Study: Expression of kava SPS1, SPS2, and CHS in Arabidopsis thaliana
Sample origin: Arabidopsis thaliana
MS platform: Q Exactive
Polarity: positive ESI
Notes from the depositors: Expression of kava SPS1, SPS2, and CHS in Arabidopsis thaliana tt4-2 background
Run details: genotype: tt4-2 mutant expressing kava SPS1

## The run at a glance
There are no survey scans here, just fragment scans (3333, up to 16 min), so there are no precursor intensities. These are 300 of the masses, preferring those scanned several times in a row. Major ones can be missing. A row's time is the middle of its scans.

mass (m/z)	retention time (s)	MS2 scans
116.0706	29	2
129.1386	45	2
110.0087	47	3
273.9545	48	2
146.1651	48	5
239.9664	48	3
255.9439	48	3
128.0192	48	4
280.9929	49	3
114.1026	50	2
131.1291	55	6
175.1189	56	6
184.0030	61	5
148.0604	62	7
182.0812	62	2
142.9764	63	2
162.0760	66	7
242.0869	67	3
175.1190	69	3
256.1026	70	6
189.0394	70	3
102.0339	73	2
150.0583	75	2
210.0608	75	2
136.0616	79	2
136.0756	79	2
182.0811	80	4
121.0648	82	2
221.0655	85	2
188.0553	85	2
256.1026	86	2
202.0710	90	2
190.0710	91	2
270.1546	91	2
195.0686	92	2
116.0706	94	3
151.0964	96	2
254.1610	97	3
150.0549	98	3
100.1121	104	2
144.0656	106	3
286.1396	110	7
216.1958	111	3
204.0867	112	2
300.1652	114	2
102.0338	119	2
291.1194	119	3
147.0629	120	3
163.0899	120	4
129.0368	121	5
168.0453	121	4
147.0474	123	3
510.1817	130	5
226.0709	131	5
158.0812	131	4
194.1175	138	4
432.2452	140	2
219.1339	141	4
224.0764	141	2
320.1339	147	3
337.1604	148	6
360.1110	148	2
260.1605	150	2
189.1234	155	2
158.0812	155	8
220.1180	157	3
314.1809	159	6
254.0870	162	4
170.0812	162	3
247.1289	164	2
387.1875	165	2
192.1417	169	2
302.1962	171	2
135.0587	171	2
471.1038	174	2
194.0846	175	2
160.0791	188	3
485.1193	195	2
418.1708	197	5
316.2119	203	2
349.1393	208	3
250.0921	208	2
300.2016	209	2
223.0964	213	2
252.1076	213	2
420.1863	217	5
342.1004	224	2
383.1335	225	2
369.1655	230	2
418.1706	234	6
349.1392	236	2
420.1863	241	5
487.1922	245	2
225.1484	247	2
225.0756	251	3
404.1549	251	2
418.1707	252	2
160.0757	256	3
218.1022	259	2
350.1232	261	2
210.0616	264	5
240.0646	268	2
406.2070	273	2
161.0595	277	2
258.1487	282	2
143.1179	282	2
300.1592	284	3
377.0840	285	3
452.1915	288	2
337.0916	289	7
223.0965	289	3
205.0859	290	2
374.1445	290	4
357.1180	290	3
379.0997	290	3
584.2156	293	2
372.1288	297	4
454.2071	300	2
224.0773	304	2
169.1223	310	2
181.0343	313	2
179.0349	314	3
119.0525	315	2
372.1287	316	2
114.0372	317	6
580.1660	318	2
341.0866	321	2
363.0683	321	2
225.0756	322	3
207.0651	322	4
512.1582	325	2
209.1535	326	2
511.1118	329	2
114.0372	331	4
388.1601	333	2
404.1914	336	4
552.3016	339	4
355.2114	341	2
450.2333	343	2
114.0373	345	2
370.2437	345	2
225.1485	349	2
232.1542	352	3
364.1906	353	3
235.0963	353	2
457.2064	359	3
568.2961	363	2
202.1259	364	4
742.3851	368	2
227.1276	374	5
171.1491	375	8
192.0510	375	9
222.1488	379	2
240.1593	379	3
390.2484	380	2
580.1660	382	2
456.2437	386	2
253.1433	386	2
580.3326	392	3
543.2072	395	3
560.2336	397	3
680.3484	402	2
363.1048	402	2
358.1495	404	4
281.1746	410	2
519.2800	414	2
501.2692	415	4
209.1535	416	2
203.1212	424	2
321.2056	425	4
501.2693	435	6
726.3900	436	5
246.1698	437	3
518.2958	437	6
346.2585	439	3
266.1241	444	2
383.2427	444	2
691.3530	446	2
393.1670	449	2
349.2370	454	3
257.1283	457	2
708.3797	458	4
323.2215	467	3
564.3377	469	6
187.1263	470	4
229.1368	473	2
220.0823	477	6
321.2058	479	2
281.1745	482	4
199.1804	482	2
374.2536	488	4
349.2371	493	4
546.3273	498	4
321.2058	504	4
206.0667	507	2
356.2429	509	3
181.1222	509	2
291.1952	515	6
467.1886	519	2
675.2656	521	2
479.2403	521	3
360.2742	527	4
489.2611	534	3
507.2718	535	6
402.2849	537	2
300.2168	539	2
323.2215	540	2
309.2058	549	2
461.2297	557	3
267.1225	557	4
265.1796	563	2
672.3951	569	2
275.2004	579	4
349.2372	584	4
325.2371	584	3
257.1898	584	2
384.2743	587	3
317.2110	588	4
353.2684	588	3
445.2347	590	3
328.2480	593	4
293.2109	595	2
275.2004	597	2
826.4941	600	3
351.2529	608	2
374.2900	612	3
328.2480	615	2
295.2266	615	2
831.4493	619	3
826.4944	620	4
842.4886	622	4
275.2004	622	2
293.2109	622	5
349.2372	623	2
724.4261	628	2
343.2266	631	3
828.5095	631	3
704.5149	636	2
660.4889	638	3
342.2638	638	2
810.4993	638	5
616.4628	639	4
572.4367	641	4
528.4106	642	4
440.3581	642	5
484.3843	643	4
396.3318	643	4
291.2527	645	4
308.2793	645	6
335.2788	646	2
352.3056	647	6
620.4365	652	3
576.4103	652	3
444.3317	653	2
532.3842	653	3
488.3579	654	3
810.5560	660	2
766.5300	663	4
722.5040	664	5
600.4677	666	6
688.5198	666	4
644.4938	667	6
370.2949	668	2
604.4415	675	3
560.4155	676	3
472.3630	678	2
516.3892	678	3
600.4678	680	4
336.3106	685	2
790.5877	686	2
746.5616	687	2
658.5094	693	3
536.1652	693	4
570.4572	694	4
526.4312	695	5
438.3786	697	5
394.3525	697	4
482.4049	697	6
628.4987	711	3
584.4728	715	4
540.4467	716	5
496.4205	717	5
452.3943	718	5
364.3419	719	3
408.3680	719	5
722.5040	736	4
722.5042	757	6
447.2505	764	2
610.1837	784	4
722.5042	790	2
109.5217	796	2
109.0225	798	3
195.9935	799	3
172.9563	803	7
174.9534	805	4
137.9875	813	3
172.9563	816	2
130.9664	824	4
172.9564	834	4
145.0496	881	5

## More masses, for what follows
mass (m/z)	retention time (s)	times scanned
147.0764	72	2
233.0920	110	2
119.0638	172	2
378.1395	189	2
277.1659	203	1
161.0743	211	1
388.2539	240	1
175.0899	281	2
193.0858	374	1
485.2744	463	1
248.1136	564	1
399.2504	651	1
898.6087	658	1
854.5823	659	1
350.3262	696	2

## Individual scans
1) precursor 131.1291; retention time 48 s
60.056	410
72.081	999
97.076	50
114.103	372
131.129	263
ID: Agmatine, N=C(N)NCCCCN; C5H14N4, [M+H]+. No standard was run. Confidence 0.95.
Possible structures for C5H14N4 [M+H]+ (probability): Agmatine, N=C(N)NCCCCN, p=95%; something else, p=5%
Assigned peaks: 72.081 C4H10N+ (*CCCCN); 114.103 C5H12N3+ (NH3 lost); 131.129 precursor

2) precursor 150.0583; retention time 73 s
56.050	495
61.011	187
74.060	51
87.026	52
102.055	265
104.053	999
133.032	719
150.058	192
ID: C5H11NO2S, seen as [M+H]+. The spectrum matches Methionine, CSCCC(N)C(=O)O (MSI level 2).
Assigned peaks: 56.050 C3H6N+ (C2H6O2S lost); 61.011 C2H5S+ (C3H7NO2 lost); 74.060 C3H8NO+ (C2H4OS lost); 87.026 C4H7S+ (CH5NO2 lost); 102.055 C4H8NO2+ (CH4S lost); 104.053 C4H10NS+ (CH2O2 lost); 133.032 C5H9O2S+ (NH3 lost); 150.058 precursor

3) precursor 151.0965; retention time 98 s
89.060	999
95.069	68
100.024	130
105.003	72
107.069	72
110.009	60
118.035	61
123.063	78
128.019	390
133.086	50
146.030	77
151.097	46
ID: [M+H]+ of C6H14O4, probably Triethylene glycol, OCCOCCOCCO. Confidence 0.79. Likely class: Organooxygen compounds.
Possible structures for C6H14O4 [M+H]+ (probability): Triethylene glycol, OCCOCCOCCO, p=79%; something else, p=21%
Assigned peaks: 89.060 C4H9O2+ (*CCOCCO); 133.086 C6H13O3+ (H2O lost); 151.097 precursor

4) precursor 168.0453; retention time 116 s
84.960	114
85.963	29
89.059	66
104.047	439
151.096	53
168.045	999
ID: [M+Na]+ of C6H11NOS, probably 5-methylsulfinylpentyl nitrile, C[S+]([O-])CCCCC#N. Confidence 0.75.
Possible structures for C6H11NOS [M+Na]+ (probability): 5-methylsulfinylpentyl nitrile, C[S+]([O-])CCCCC#N, p=75%; something else, p=25%
Assigned peaks: 104.047 C5H7NNa+ (CH4OS lost); 168.045 precursor

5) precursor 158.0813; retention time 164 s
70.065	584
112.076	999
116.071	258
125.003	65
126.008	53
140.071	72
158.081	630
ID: [M+H]+ of C7H11NO3, probably N-acetylproline, CC(=O)N1CCCC1C(=O)O. Confidence 0.82.
Possible structures for C7H11NO3 [M+H]+ (probability): N-acetylproline, CC(=O)N1CCCC1C(=O)O, p=82%; something else, p=18%
Assigned peaks: 70.065 C4H8N+ pyrrolinium (proline/pyrrolidine immonium); 112.076 C6H10NO+ (CH2O2 lost); 116.071 C5H10NO2+ (C2H2O lost); 140.071 C7H10NO2+ (H2O lost); 158.081 precursor

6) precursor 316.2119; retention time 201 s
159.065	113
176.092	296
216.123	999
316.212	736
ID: [M+H]+ of C16H29NO5; best candidate, uncertain: COC(=O)CCC(=O)OCCN1C(C)(C)CC(O)CC1(C)C. Confidence 0.66.
Possible structures for C16H29NO5 [M+H]+ (probability): COC(=O)CCC(=O)OCCN1C(C)(C)CC(O)CC1(C)C, p=66%; C=C(CC(=O)OC)OOCCN1C(C)(C)CC(O)CC1(C)C, p=6%; COC(=O)CCC(=O)OCCN1C(C)(C)CCC(O)C1(C)C, p=3%; something else, p=25%
Assigned peaks: 159.065 C7H11O4+; 176.092 C7H14NO4+; 216.123 C10H18NO4+; 316.212 precursor

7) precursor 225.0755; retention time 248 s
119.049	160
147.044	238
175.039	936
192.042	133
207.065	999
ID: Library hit: Sinapic acid; C11H12O5; [M+H]+; c1(O)c(OC)cc(C=CC(=O)O)cc1OC. Regioisomers cannot be ruled out by MS2.
Assigned peaks: 119.049 C8H7O+; 147.044 C9H7O2+ coumaroyl acylium; 175.039 C10H7O3+; 192.042 C10H8O4+•; 207.065 C11H11O4+ (H2O lost)

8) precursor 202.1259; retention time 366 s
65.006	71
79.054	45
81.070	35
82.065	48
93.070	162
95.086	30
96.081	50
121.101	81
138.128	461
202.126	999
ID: 9-methanesulfinylnonanenitrile, C10H19NOS, [M+H]+, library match (level 2). SMILES CS(=O)CCCCCCCCC#N Regioisomers cannot be ruled out by MS2.
Assigned peaks: 79.054 C6H7+; 81.070 C6H9+; 82.065 C5H8N+ (*CCCCC#N); 93.070 C7H9+; 95.086 C7H11+; 96.081 C6H10N+ (*CCCCCC#N); 121.101 C9H13+; 138.128 C9H16N+ (*CCCCCCCCC#N); 202.126 precursor

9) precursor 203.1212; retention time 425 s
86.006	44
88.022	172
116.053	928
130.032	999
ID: [M+H]+ of C9H18N2OS, probably N,N-diethylmorpholine-4-carbothioamide, CCN(CC)C(=S)N1CCOCC1. Confidence 0.72. Likely class: Oxazinanes.
Possible structures for C9H18N2OS [M+H]+ (probability): N,N-diethylmorpholine-4-carbothioamide, CCN(CC)C(=S)N1CCOCC1, p=72%; something else, p=28%
Assigned peaks: 86.006 C3H4NS+; 88.022 C3H6NS+; 116.053 C5H10NS+ (*C(=S)N(CC)CC); 130.032 C5H8NOS+ (*C(=S)N1CCOCC1)

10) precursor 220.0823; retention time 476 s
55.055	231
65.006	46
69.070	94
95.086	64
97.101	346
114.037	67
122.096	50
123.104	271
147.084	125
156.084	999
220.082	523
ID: [M+H]+ of 7-Methylsulfinylheptyl isothiocyanate (C9H17NOS2); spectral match. S=C=NCCCCCCCS(C)=O.
Assigned peaks: 55.055 C4H7+; 65.006 CH5OS+; 69.070 C5H9+; 95.086 C7H11+; 97.101 C7H13+; 114.037 C5H8NS+ (*CCCCN=C=S); 122.096 C8H12N+; 147.084 C7H15OS+ (*CCCCCCS(C)=O); 156.084 C8H14NS+ (*CCCCCCCN=C=S); 220.082 precursor

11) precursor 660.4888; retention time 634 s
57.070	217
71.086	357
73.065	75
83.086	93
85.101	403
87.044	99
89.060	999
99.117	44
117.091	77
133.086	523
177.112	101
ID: [M+NH4]+ of C32H66O12; a weak lead is CCCCCCCCCCOCCOCCOCCOCCOCCOCCOCCOCCOCCOCCOCCO or something close to it. Confidence 0.61. Likely class: Organooxygen compounds.
Assigned peaks: 57.070 C4H9+; 71.086 C5H11+; 73.065 C4H9O+; 83.086 C6H11+; 85.101 C6H13+; 87.044 C4H7O2+; 89.060 C4H9O2+; 99.117 C7H15+; 117.091 C6H13O2+; 133.086 C6H13O3+; 177.112 C8H17O4+

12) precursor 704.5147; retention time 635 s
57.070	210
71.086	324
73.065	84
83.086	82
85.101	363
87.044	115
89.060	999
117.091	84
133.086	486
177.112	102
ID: [M+NH4]+ of C34H70O13; a weak lead is CCCCCCCCCCOCCOCCOCCOCCOCCOCCOCCOCCOCCOCCOCCOCCO or something close to it. Confidence 0.58.
Assigned peaks: 57.070 C4H9+; 71.086 C5H11+; 73.065 C4H9O+; 83.086 C6H11+; 85.101 C6H13+; 87.044 C4H7O2+; 89.060 C4H9O2+; 117.091 C6H13O2+; 133.086 C6H13O3+; 177.112 C8H17O4+

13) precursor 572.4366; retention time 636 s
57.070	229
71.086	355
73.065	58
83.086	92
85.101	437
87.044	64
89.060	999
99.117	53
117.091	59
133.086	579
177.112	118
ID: [M+NH4]+ of C28H58O10; a weak lead is CCCCCCCCCCOCCOCCOCCOCCOCCOCCOCCOCCOCCO or something close to it. Confidence 0.54.
Assigned peaks: 57.070 C4H9+; 71.086 C5H11+; 73.065 C4H9O+; 83.086 C6H11+; 85.101 C6H13+; 87.044 C4H7O2+; 89.060 C4H9O2+; 99.117 C7H15+; 117.091 C6H13O2+; 133.086 C6H13O3+; 177.112 C8H17O4+

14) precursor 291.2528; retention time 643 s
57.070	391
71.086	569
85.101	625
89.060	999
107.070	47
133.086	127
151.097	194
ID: [M+H]+ of C16H34O4; probably 2-[2-(2-decoxyethoxy)ethoxy]ethanol, CCCCCCCCCCOCCOCCOCCO or a near isomer. Confidence 0.73.
Assigned peaks: 57.070 C4H9+; 71.086 C5H11+; 85.101 C6H13+; 107.070 C4H11O3+; 151.097 C6H15O4+

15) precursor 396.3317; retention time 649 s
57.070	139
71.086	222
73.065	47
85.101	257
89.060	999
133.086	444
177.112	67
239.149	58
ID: [M+NH4]+ of C20H42O6; a weak lead is 2-[2-[2-[2-(2-decoxyethoxy)ethoxy]ethoxy]ethoxy]ethanol, CCCCCCCCCCOCCOCCOCCOCCOCCO or something close to it. Confidence 0.53.
Assigned peaks: 57.070 C4H9+; 71.086 C5H11+; 73.065 C4H9O+; 85.101 C6H13+; 89.060 C4H9O2+; 133.086 C6H13O3+; 177.112 C8H17O4+; 239.149 C10H23O6+

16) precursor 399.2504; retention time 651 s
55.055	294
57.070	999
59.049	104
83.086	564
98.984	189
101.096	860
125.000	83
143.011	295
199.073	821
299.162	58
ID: C18H39O7P, seen as [M+H]+. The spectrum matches Tri(butoxyethyl)phosphate, O(CCCC)CCOP(=O)(OCCOCCCC)OCCOCCCC (MSI level 2). Regioisomers cannot be ruled out by MS2.
Assigned peaks: 55.055 C4H7+; 57.070 C4H9+; 59.049 C3H7O+; 83.086 C6H11+; 98.984 H4O4P+; 101.096 C6H13O+; 125.000 C2H6O4P+; 143.011 C2H8O5P+; 199.073 C6H16O5P+; 299.162 C12H28O6P+

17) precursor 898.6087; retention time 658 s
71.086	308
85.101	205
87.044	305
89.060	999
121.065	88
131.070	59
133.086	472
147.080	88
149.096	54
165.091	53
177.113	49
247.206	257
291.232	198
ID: [M+NH4]+ of C45H84O16; a weak lead is CCCCCCCCCc1ccc(OCCOCCOCCOCCOCCOCCOCCOCCOCCOCCOCCOCCOCCOCCOCCO)cc1 or something close to it. Confidence 0.52.
Possible structures for C45H84O16 [M+NH4]+ (probability): CCCCCCCCCc1ccc(OCCOCCOCCOCCOCCOCCOCCOCCOCCOCCOCCOCCOCCOCCOCCO)cc1, p=39%; CCC(C)CCC(CC)c1ccc(OCCOCCOCCOCCOCCOCCOCCOCCOCCOCCOCCOCCOCCOCCOCCO)cc1, p=4%; something else, p=57%
Assigned peaks: 71.086 C5H11+; 85.101 C6H13+; 87.044 C4H7O2+; 89.060 C4H9O2+; 121.065 C8H9O+; 131.070 C6H11O3+; 133.086 C6H13O3+; 147.080 C10H11O+; 149.096 C10H13O+; 165.091 C10H13O2+; 177.113 C8H17O4+; 247.206 C17H27O+; 291.232 C19H31O2+

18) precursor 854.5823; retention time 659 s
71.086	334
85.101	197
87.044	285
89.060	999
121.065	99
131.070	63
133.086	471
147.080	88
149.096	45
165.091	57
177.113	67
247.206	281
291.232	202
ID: [M+NH4]+ of C43H80O15; a weak lead is CCCCCCCCCc1ccc(OCCOCCOCCOCCOCCOCCOCCOCCOCCOCCOCCOCCOCCOCCO)cc1 or something close to it. Confidence 0.52.
Possible structures for C43H80O15 [M+NH4]+ (probability): CCCCCCCCCc1ccc(OCCOCCOCCOCCOCCOCCOCCOCCOCCOCCOCCOCCOCCOCCO)cc1, p=33%; CCC(C)CCC(CC)c1ccc(OCCOCCOCCOCCOCCOCCOCCOCCOCCOCCOCCOCCOCCOCCO)cc1, p=6%; CCCCCCC(C)(C)c1ccc(OCCOCCOCCOCCOCCOCCOCCOCCOCCOCCOCCOCCOCCOCCO)cc1, p=4%; something else, p=57%
Assigned peaks: 71.086 C5H11+; 85.101 C6H13+; 87.044 C4H7O2+; 89.060 C4H9O2+; 121.065 C8H9O+; 131.070 C6H11O3+; 133.086 C6H13O3+; 147.080 C10H11O+; 149.096 C10H13O+; 165.091 C10H13O2+; 177.113 C8H17O4+; 247.206 C17H27O+; 291.232 C19H31O2+

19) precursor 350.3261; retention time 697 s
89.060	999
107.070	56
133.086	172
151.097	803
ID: [M+NH4]+ of C19H40O4; a weak lead is 2-[2-(2-tridecoxyethoxy)ethoxy]ethanol, CCCCCCCCCCCCCOCCOCCOCCO or something close to it. Confidence 0.50.
Assigned peaks: 107.070 C4H11O3+; 151.097 C6H15O4+

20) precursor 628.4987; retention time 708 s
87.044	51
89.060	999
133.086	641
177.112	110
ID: [M+NH4]+ of C32H66O10; a weak lead is CCCCCCCCCCCCCCOCCOCCOCCOCCOCCOCCOCCOCCOCCO or something close to it. Confidence 0.66. Likely class: Organooxygen compounds.
Assigned peaks: 87.044 C4H7O2+; 89.060 C4H9O2+; 133.086 C6H13O3+; 177.112 C8H17O4+

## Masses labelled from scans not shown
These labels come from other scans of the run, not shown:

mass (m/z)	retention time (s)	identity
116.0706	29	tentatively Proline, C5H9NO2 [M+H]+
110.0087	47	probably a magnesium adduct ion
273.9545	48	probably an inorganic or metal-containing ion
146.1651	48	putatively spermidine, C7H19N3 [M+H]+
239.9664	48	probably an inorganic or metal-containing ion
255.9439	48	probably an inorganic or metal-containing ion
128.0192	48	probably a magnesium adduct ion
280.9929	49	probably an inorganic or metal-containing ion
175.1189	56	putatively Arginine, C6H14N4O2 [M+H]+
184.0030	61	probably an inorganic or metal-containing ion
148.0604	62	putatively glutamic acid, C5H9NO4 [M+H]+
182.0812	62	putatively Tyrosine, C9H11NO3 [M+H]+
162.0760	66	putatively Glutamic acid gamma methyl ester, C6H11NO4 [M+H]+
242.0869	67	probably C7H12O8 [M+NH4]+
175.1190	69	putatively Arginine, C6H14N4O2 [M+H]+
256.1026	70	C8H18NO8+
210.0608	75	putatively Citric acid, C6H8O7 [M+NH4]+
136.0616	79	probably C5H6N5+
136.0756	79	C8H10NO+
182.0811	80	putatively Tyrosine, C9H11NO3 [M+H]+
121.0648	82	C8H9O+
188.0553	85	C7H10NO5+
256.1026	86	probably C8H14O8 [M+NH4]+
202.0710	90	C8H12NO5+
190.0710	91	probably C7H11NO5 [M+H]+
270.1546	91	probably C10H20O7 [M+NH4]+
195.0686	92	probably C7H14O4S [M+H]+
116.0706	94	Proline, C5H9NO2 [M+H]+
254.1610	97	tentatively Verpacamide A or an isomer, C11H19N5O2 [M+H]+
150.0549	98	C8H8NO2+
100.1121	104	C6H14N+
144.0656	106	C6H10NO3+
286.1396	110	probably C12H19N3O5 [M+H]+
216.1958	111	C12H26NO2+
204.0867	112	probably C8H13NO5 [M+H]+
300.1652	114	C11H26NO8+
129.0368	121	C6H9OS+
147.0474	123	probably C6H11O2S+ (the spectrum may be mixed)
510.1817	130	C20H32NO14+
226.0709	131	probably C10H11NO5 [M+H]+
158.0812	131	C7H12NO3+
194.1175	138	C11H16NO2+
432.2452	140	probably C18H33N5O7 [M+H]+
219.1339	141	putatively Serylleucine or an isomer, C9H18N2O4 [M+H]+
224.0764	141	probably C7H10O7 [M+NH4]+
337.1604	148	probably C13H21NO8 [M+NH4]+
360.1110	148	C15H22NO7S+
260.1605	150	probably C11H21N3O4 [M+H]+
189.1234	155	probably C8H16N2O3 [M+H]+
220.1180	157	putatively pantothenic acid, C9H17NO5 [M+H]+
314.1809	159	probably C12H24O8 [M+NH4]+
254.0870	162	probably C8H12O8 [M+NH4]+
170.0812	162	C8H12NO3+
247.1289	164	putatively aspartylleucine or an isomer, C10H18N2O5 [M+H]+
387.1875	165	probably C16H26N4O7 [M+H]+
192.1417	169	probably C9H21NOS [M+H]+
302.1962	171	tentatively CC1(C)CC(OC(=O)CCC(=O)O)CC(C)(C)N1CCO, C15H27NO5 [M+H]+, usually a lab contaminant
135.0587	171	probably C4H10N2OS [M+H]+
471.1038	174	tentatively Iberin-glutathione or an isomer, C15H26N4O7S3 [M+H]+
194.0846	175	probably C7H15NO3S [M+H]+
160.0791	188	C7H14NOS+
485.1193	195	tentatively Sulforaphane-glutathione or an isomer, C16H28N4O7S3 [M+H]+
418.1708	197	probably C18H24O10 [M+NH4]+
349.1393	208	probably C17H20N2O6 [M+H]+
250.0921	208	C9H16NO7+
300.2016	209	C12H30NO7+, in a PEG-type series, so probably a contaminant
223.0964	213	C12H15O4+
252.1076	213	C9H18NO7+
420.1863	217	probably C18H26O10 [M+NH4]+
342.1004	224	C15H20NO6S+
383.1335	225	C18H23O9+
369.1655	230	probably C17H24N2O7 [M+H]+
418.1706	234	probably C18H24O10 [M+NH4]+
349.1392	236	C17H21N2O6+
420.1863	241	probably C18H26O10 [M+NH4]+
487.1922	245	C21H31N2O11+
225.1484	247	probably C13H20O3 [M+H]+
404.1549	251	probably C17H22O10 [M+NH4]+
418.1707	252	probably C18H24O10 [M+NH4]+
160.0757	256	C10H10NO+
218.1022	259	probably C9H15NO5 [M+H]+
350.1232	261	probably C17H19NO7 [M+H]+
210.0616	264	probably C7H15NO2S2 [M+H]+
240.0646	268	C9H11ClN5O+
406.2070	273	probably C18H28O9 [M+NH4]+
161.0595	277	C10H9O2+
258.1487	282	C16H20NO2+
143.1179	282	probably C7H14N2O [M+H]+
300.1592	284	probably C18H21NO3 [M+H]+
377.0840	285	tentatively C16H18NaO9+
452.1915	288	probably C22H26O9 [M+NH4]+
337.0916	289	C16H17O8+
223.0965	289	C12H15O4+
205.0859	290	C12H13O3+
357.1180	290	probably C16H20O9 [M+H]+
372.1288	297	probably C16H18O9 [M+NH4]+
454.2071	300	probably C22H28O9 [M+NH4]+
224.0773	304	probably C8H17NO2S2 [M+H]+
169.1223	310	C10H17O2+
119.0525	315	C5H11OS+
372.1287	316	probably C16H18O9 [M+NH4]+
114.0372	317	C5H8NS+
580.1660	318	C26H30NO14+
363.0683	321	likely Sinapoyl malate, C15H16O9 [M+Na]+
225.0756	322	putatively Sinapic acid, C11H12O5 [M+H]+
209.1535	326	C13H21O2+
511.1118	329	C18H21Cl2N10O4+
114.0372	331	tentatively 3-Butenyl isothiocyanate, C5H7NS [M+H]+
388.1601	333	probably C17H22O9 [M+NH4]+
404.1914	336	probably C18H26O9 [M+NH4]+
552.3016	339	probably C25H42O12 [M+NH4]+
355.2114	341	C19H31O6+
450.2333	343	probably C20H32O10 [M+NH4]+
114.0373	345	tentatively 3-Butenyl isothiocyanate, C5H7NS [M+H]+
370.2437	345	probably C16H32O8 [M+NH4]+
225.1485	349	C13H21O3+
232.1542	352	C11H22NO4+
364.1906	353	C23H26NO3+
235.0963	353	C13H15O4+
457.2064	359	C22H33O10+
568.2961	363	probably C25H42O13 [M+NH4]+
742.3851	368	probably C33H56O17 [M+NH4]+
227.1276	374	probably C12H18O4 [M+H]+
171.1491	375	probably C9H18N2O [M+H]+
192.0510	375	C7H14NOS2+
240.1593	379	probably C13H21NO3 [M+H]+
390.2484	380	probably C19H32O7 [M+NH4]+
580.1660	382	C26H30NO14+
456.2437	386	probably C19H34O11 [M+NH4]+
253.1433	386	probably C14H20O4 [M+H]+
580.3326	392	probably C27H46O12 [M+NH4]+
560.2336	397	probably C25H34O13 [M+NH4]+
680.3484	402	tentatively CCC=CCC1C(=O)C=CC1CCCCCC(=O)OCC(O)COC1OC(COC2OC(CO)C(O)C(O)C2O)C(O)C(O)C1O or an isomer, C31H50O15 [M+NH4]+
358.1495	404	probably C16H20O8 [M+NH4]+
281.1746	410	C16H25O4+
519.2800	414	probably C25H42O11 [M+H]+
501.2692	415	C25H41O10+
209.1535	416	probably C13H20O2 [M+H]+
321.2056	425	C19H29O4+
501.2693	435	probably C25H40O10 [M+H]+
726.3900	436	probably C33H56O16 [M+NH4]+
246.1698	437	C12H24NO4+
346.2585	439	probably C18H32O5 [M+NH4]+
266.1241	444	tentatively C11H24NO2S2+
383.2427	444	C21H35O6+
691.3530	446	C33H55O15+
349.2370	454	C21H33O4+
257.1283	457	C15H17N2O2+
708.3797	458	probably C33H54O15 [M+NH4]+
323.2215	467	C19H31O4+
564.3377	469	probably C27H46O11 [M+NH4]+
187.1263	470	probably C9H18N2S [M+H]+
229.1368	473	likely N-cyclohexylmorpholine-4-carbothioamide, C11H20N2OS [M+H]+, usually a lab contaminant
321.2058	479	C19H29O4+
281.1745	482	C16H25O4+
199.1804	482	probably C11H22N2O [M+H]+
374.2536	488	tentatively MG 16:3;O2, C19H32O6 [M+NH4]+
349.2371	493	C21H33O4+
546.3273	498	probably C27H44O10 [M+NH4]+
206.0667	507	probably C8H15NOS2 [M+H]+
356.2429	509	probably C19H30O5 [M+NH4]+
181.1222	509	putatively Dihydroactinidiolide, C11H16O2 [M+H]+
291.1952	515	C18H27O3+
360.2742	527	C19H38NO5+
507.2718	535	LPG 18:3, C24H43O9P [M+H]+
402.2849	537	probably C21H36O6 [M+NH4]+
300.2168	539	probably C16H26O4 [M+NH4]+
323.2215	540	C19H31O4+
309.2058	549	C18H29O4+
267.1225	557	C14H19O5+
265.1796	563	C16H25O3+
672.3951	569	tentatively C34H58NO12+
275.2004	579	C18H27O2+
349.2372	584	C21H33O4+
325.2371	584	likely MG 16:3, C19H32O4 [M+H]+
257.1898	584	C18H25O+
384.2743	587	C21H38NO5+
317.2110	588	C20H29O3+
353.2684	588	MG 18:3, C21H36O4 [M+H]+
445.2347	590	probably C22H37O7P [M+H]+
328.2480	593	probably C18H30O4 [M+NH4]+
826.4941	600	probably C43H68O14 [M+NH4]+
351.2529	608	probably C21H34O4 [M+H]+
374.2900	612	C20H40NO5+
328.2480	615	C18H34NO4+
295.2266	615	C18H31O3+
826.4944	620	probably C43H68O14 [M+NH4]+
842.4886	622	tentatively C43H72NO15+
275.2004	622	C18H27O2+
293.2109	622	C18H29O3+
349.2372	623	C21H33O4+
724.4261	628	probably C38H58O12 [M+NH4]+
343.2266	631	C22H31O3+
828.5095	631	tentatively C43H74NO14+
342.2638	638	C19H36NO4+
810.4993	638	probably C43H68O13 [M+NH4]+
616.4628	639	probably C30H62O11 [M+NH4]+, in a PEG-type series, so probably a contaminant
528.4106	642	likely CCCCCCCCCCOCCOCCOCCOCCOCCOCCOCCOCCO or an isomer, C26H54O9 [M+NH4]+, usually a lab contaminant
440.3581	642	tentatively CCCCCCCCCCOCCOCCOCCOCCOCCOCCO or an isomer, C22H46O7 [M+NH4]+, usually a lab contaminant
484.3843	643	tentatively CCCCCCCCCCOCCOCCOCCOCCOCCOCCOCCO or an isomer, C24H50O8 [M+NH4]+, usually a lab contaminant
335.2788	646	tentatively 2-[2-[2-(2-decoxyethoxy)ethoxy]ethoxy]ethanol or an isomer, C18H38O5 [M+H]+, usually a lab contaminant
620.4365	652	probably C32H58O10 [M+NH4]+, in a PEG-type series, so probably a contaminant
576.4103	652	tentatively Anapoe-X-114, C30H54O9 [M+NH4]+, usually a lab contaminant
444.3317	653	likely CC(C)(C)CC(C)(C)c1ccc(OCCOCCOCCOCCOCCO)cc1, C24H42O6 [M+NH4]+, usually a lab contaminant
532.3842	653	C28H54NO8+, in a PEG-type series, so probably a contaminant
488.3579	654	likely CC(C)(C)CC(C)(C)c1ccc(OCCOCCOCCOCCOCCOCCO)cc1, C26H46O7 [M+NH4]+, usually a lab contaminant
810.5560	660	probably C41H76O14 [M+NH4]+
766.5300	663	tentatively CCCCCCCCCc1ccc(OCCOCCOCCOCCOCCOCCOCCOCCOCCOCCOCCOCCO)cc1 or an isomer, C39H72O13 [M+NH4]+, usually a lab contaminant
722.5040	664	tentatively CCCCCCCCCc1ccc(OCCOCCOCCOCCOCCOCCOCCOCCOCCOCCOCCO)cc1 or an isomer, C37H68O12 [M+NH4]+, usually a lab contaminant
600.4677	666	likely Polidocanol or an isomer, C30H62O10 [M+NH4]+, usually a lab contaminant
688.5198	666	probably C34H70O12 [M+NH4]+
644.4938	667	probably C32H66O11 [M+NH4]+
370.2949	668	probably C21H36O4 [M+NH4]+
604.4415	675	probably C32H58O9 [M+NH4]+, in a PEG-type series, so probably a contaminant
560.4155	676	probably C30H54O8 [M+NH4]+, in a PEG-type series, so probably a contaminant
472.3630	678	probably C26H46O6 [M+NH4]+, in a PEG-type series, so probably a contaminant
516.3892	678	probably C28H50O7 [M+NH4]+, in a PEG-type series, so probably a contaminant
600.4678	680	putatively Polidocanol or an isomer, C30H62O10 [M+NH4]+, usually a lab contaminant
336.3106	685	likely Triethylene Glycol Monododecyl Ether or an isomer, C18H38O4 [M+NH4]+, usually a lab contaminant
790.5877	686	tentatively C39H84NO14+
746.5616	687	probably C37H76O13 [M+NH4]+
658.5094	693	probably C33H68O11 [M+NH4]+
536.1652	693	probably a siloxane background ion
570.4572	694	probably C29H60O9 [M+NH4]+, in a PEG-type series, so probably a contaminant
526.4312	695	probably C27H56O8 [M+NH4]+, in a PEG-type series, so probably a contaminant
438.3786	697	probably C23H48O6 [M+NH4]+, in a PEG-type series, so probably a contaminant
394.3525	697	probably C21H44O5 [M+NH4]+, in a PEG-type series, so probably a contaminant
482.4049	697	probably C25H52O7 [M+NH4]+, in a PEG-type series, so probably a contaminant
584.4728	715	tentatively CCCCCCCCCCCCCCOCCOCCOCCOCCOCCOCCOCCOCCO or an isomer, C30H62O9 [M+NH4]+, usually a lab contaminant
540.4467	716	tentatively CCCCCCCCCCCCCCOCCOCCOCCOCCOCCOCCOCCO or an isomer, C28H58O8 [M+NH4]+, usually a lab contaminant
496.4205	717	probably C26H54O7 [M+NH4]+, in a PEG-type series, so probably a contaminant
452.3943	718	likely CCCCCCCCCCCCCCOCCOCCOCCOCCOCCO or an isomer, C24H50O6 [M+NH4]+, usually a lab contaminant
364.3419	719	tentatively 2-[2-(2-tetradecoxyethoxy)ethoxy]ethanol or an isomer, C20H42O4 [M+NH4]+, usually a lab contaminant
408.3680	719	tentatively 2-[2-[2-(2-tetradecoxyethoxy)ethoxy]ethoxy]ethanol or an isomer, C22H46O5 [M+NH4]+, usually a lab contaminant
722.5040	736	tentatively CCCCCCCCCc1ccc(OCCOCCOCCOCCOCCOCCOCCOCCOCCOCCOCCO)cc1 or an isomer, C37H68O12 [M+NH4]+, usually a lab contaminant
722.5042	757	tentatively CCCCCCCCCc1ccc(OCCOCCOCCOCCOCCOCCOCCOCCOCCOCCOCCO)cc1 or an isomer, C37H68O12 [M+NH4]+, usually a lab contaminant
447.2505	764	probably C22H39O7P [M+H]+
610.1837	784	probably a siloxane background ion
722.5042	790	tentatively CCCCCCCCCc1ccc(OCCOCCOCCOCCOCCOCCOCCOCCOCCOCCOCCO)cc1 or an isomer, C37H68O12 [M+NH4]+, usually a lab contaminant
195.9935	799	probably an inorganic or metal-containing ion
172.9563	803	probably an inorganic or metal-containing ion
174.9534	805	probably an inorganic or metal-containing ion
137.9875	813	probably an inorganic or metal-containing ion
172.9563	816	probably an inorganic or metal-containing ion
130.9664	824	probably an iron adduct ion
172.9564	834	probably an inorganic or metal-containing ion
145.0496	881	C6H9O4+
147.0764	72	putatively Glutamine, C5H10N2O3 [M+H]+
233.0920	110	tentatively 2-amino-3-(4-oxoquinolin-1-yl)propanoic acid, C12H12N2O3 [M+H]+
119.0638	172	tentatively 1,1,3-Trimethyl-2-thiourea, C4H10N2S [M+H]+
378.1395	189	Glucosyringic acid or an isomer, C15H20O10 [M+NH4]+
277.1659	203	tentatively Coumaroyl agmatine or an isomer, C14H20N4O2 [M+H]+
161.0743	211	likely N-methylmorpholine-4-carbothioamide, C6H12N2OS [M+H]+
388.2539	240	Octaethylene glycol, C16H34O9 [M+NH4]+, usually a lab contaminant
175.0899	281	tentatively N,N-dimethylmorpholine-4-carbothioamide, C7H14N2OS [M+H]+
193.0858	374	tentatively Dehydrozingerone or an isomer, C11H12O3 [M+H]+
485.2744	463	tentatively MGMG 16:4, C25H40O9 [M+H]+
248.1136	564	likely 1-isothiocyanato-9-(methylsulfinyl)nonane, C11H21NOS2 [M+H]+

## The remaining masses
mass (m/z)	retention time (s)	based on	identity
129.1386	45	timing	probably [M+H-NH3]+ of the molecule that gives 146.1651 (putatively spermidine)
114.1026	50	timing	probably [M+H-NH3]+ of the molecule that gives 131.1291 (Agmatine)
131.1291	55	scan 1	Agmatine, C5H14N4 [M+H]+
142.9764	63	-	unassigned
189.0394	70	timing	probably [M+H-2H2O]+ of the molecule that gives 242.0869 (C7H12O8)
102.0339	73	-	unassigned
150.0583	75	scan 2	putatively Methionine, C5H11NO2S [M+H]+
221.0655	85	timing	probably [M+H-H2O]+ of the molecule that gives 256.1026 (C8H14O8)
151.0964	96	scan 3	likely Triethylene glycol, C6H14O4 [M+H]+, usually a lab contaminant
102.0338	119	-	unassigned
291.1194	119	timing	probably [2M+H]+ of the molecule that gives 168.0453 (likely 5-methylsulfinylpentyl nitrile)
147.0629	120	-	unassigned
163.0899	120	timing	probably [M+NH4]+ of the molecule that gives 168.0453 (likely 5-methylsulfinylpentyl nitrile)
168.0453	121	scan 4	likely 5-methylsulfinylpentyl nitrile, C6H11NOS [M+Na]+
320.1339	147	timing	probably [M+H]+ of the molecule that gives 337.1604 (C13H21NO8)
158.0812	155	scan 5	likely N-acetylproline, C7H11NO3 [M+H]+
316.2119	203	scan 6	tentatively COC(=O)CCC(=O)OCCN1C(C)(C)CC(O)CC1(C)C, C16H29NO5 [M+H]+, usually a lab contaminant
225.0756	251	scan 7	putatively Sinapic acid, C11H12O5 [M+H]+
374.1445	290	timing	probably [M+NH4]+ of the molecule that gives 357.1180 (C16H20O9)
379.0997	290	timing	probably [M+Na]+ of the molecule that gives 357.1180 (C16H20O9)
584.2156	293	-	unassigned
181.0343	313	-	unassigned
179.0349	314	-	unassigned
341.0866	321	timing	probably [M+H]+ of the molecule that gives 363.0683 (likely Sinapoyl malate)
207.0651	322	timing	probably [M+H-H2O]+ of the molecule that gives 225.0756 (putatively Sinapic acid)
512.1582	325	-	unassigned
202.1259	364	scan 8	putatively 9-methanesulfinylnonanenitrile, C10H19NOS [M+H]+
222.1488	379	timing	probably [M+H-H2O]+ of the molecule that gives 240.1593 (C13H21NO3)
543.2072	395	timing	probably [M+H]+ of the molecule that gives 560.2336 (C25H34O13)
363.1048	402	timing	probably [M+Na]+ of the molecule that gives 358.1495 (C16H20O8)
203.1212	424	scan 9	likely N,N-diethylmorpholine-4-carbothioamide, C9H18N2OS [M+H]+, usually a lab contaminant
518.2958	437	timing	probably [M+NH4]+ of the molecule that gives 501.2693 (C25H40O10)
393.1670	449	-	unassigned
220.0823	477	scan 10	putatively 7-Methylsulfinylheptyl isothiocyanate, C9H17NOS2 [M+H]+
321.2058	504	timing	probably [M+H-H2O]+ of the molecule that gives 356.2429 (C19H30O5)
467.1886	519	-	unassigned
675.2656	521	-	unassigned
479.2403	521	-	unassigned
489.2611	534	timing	probably [M+H-H2O]+ of the molecule that gives 507.2718 (LPG 18:3)
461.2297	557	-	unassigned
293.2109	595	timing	probably [M+H-H2O]+ of the molecule that gives 328.2480 (C18H30O4)
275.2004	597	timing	probably [M+H-2H2O]+ of the molecule that gives 328.2480 (C18H30O4)
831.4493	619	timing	probably [M+Na]+ of the molecule that gives 826.4944 (C43H68O14)
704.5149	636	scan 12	tentatively CCCCCCCCCCOCCOCCOCCOCCOCCOCCOCCOCCOCCOCCOCCOCCO or an isomer, C34H70O13 [M+NH4]+, usually a lab contaminant
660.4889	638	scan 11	tentatively CCCCCCCCCCOCCOCCOCCOCCOCCOCCOCCOCCOCCOCCOCCO or an isomer, C32H66O12 [M+NH4]+, usually a lab contaminant
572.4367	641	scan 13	tentatively CCCCCCCCCCOCCOCCOCCOCCOCCOCCOCCOCCOCCO or an isomer, C28H58O10 [M+NH4]+, usually a lab contaminant
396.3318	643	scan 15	tentatively 2-[2-[2-[2-(2-decoxyethoxy)ethoxy]ethoxy]ethoxy]ethanol or an isomer, C20H42O6 [M+NH4]+, usually a lab contaminant
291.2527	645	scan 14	likely 2-[2-(2-decoxyethoxy)ethoxy]ethanol or an isomer, C16H34O4 [M+H]+, usually a lab contaminant
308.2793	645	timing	probably [M+NH4]+ of the molecule that gives 291.2527 (likely 2-[2-(2-decoxyethoxy)ethoxy]ethanol or an isomer), usually a lab contaminant
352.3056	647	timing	probably [M+NH4]+ of the molecule that gives 335.2788 (C18H38O5), usually a lab contaminant
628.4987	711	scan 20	tentatively CCCCCCCCCCCCCCOCCOCCOCCOCCOCCOCCOCCOCCOCCO or an isomer, C32H66O10 [M+NH4]+, usually a lab contaminant
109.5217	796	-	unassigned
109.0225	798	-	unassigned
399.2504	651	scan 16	putatively Tri(butoxyethyl)phosphate, C18H39O7P [M+H]+, usually a lab contaminant
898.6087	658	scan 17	tentatively CCCCCCCCCc1ccc(OCCOCCOCCOCCOCCOCCOCCOCCOCCOCCOCCOCCOCCOCCOCCO)cc1 or an isomer, C45H84O16 [M+NH4]+, usually a lab contaminant
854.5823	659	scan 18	tentatively CCCCCCCCCc1ccc(OCCOCCOCCOCCOCCOCCOCCOCCOCCOCCOCCOCCOCCOCCO)cc1 or an isomer, C43H80O15 [M+NH4]+, usually a lab contaminant
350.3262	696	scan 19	tentatively 2-[2-(2-tridecoxyethoxy)ethoxy]ethanol or an isomer, C19H40O4 [M+NH4]+, usually a lab contaminant

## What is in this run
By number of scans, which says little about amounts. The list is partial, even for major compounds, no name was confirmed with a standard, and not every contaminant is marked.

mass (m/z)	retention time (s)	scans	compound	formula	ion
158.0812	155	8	likely N-acetylproline	C7H11NO3	[M+H]+
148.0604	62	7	putatively glutamic acid	C5H9NO4	[M+H]+
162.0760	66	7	putatively Glutamic acid gamma methyl ester	C6H11NO4	[M+H]+
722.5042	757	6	tentatively CCCCCCCCCc1ccc(OCCOCCOCCOCCOCCOCCOCCOCCOCCOCCOCCO)cc1 or an isomer, usually a lab contaminant	C37H68O12	[M+NH4]+
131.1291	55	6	Agmatine	C5H14N4	[M+H]+
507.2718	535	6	LPG 18:3	C24H43O9P	[M+H]+
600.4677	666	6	likely Polidocanol or an isomer, usually a lab contaminant	C30H62O10	[M+NH4]+
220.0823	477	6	putatively 7-Methylsulfinylheptyl isothiocyanate	C9H17NOS2	[M+H]+
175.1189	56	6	putatively Arginine	C6H14N4O2	[M+H]+
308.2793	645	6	likely 2-[2-(2-decoxyethoxy)ethoxy]ethanol or an isomer, usually a lab contaminant	C16H34O4	probably [M+NH4]+
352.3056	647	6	tentatively 2-[2-[2-(2-decoxyethoxy)ethoxy]ethoxy]ethanol or an isomer, usually a lab contaminant	C18H38O5	probably [M+NH4]+
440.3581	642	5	tentatively CCCCCCCCCCOCCOCCOCCOCCOCCOCCO or an isomer, usually a lab contaminant	C22H46O7	[M+NH4]+
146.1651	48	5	putatively spermidine	C7H19N3	[M+H]+
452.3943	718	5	likely CCCCCCCCCCCCCCOCCOCCOCCOCCOCCO or an isomer, usually a lab contaminant	C24H50O6	[M+NH4]+
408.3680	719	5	tentatively 2-[2-[2-(2-tetradecoxyethoxy)ethoxy]ethoxy]ethanol or an isomer, usually a lab contaminant	C22H46O5	[M+NH4]+
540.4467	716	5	tentatively CCCCCCCCCCCCCCOCCOCCOCCOCCOCCOCCOCCO or an isomer, usually a lab contaminant	C28H58O8	[M+NH4]+
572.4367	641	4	tentatively CCCCCCCCCCOCCOCCOCCOCCOCCOCCOCCOCCOCCO or an isomer, usually a lab contaminant	C28H58O10	[M+NH4]+
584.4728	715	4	tentatively CCCCCCCCCCCCCCOCCOCCOCCOCCOCCOCCOCCOCCO or an isomer, usually a lab contaminant	C30H62O9	[M+NH4]+
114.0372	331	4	tentatively 3-Butenyl isothiocyanate	C5H7NS	[M+H]+
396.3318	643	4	tentatively 2-[2-[2-[2-(2-decoxyethoxy)ethoxy]ethoxy]ethoxy]ethanol or an isomer, usually a lab contaminant	C20H42O6	[M+NH4]+
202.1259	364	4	putatively 9-methanesulfinylnonanenitrile	C10H19NOS	[M+H]+
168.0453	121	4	likely 5-methylsulfinylpentyl nitrile	C6H11NOS	[M+Na]+
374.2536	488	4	tentatively MG 16:3;O2	C19H32O6	[M+NH4]+
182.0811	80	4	putatively Tyrosine	C9H11NO3	[M+H]+
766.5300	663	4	tentatively CCCCCCCCCc1ccc(OCCOCCOCCOCCOCCOCCOCCOCCOCCOCCOCCOCCO)cc1 or an isomer, usually a lab contaminant	C39H72O13	[M+NH4]+
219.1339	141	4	putatively Serylleucine or an isomer	C9H18N2O4	[M+H]+
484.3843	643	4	tentatively CCCCCCCCCCOCCOCCOCCOCCOCCOCCOCCO or an isomer, usually a lab contaminant	C24H50O8	[M+NH4]+
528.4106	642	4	likely CCCCCCCCCCOCCOCCOCCOCCOCCOCCOCCOCCO or an isomer, usually a lab contaminant	C26H54O9	[M+NH4]+
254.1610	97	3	tentatively Verpacamide A or an isomer	C11H19N5O2	[M+H]+
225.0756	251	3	putatively Sinapic acid	C11H12O5	[M+H]+
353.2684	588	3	MG 18:3	C21H36O4	[M+H]+
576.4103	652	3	tentatively Anapoe-X-114, usually a lab contaminant	C30H54O9	[M+NH4]+
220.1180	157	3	putatively pantothenic acid	C9H17NO5	[M+H]+
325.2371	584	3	likely MG 16:3	C19H32O4	[M+H]+
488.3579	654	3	likely CC(C)(C)CC(C)(C)c1ccc(OCCOCCOCCOCCOCCOCCO)cc1, usually a lab contaminant	C26H46O7	[M+NH4]+
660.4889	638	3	tentatively CCCCCCCCCCOCCOCCOCCOCCOCCOCCOCCOCCOCCOCCOCCO or an isomer, usually a lab contaminant	C32H66O12	[M+NH4]+
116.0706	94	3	Proline	C5H9NO2	[M+H]+
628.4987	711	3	tentatively CCCCCCCCCCCCCCOCCOCCOCCOCCOCCOCCOCCOCCOCCO or an isomer, usually a lab contaminant	C32H66O10	[M+NH4]+
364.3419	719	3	tentatively 2-[2-(2-tetradecoxyethoxy)ethoxy]ethanol or an isomer, usually a lab contaminant	C20H42O4	[M+NH4]+
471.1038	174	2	tentatively Iberin-glutathione or an isomer	C15H26N4O7S3	[M+H]+
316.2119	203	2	tentatively COC(=O)CCC(=O)OCCN1C(C)(C)CC(O)CC1(C)C, usually a lab contaminant	C16H29NO5	[M+H]+
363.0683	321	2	likely Sinapoyl malate	C15H16O9	[M+Na]+
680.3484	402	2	tentatively CCC=CCC1C(=O)C=CC1CCCCCC(=O)OCC(O)COC1OC(COC2OC(CO)C(O)C(O)C2O)C(O)C(O)C1O or an isomer	C31H50O15	[M+NH4]+
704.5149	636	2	tentatively CCCCCCCCCCOCCOCCOCCOCCOCCOCCOCCOCCOCCOCCOCCOCCO or an isomer, usually a lab contaminant	C34H70O13	[M+NH4]+
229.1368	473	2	likely N-cyclohexylmorpholine-4-carbothioamide, usually a lab contaminant	C11H20N2OS	[M+H]+
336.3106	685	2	likely Triethylene Glycol Monododecyl Ether or an isomer, usually a lab contaminant	C18H38O4	[M+NH4]+
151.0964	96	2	likely Triethylene glycol, usually a lab contaminant	C6H14O4	[M+H]+
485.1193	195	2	tentatively Sulforaphane-glutathione or an isomer	C16H28N4O7S3	[M+H]+
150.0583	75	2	putatively Methionine	C5H11NO2S	[M+H]+
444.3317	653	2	likely CC(C)(C)CC(C)(C)c1ccc(OCCOCCOCCOCCOCCO)cc1, usually a lab contaminant	C24H42O6	[M+NH4]+
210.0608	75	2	putatively Citric acid	C6H8O7	[M+NH4]+
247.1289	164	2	putatively aspartylleucine or an isomer	C10H18N2O5	[M+H]+
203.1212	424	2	likely N,N-diethylmorpholine-4-carbothioamide, usually a lab contaminant	C9H18N2OS	[M+H]+
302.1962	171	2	tentatively CC1(C)CC(OC(=O)CCC(=O)O)CC(C)(C)N1CCO, usually a lab contaminant	C15H27NO5	[M+H]+
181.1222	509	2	putatively Dihydroactinidiolide	C11H16O2	[M+H]+
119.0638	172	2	tentatively 1,1,3-Trimethyl-2-thiourea	C4H10N2S	[M+H]+
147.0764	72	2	putatively Glutamine	C5H10N2O3	[M+H]+
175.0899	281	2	tentatively N,N-dimethylmorpholine-4-carbothioamide	C7H14N2OS	[M+H]+
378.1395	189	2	Glucosyringic acid or an isomer	C15H20O10	[M+NH4]+
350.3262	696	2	tentatively 2-[2-(2-tridecoxyethoxy)ethoxy]ethanol or an isomer, usually a lab contaminant	C19H40O4	[M+NH4]+
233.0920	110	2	tentatively 2-amino-3-(4-oxoquinolin-1-yl)propanoic acid	C12H12N2O3	[M+H]+
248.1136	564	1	likely 1-isothiocyanato-9-(methylsulfinyl)nonane	C11H21NOS2	[M+H]+
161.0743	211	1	likely N-methylmorpholine-4-carbothioamide	C6H12N2OS	[M+H]+
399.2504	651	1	putatively Tri(butoxyethyl)phosphate, usually a lab contaminant	C18H39O7P	[M+H]+
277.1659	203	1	tentatively Coumaroyl agmatine or an isomer	C14H20N4O2	[M+H]+
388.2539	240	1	Octaethylene glycol, usually a lab contaminant	C16H34O9	[M+NH4]+
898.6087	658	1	tentatively CCCCCCCCCc1ccc(OCCOCCOCCOCCOCCOCCOCCOCCOCCOCCOCCOCCOCCOCCOCCO)cc1 or an isomer, usually a lab contaminant	C45H84O16	[M+NH4]+
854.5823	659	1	tentatively CCCCCCCCCc1ccc(OCCOCCOCCOCCOCCOCCOCCOCCOCCOCCOCCOCCOCCOCCO)cc1 or an isomer, usually a lab contaminant	C43H80O15	[M+NH4]+
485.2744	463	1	tentatively MGMG 16:4	C25H40O9	[M+H]+
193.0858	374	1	tentatively Dehydrozingerone or an isomer	C11H12O3	[M+H]+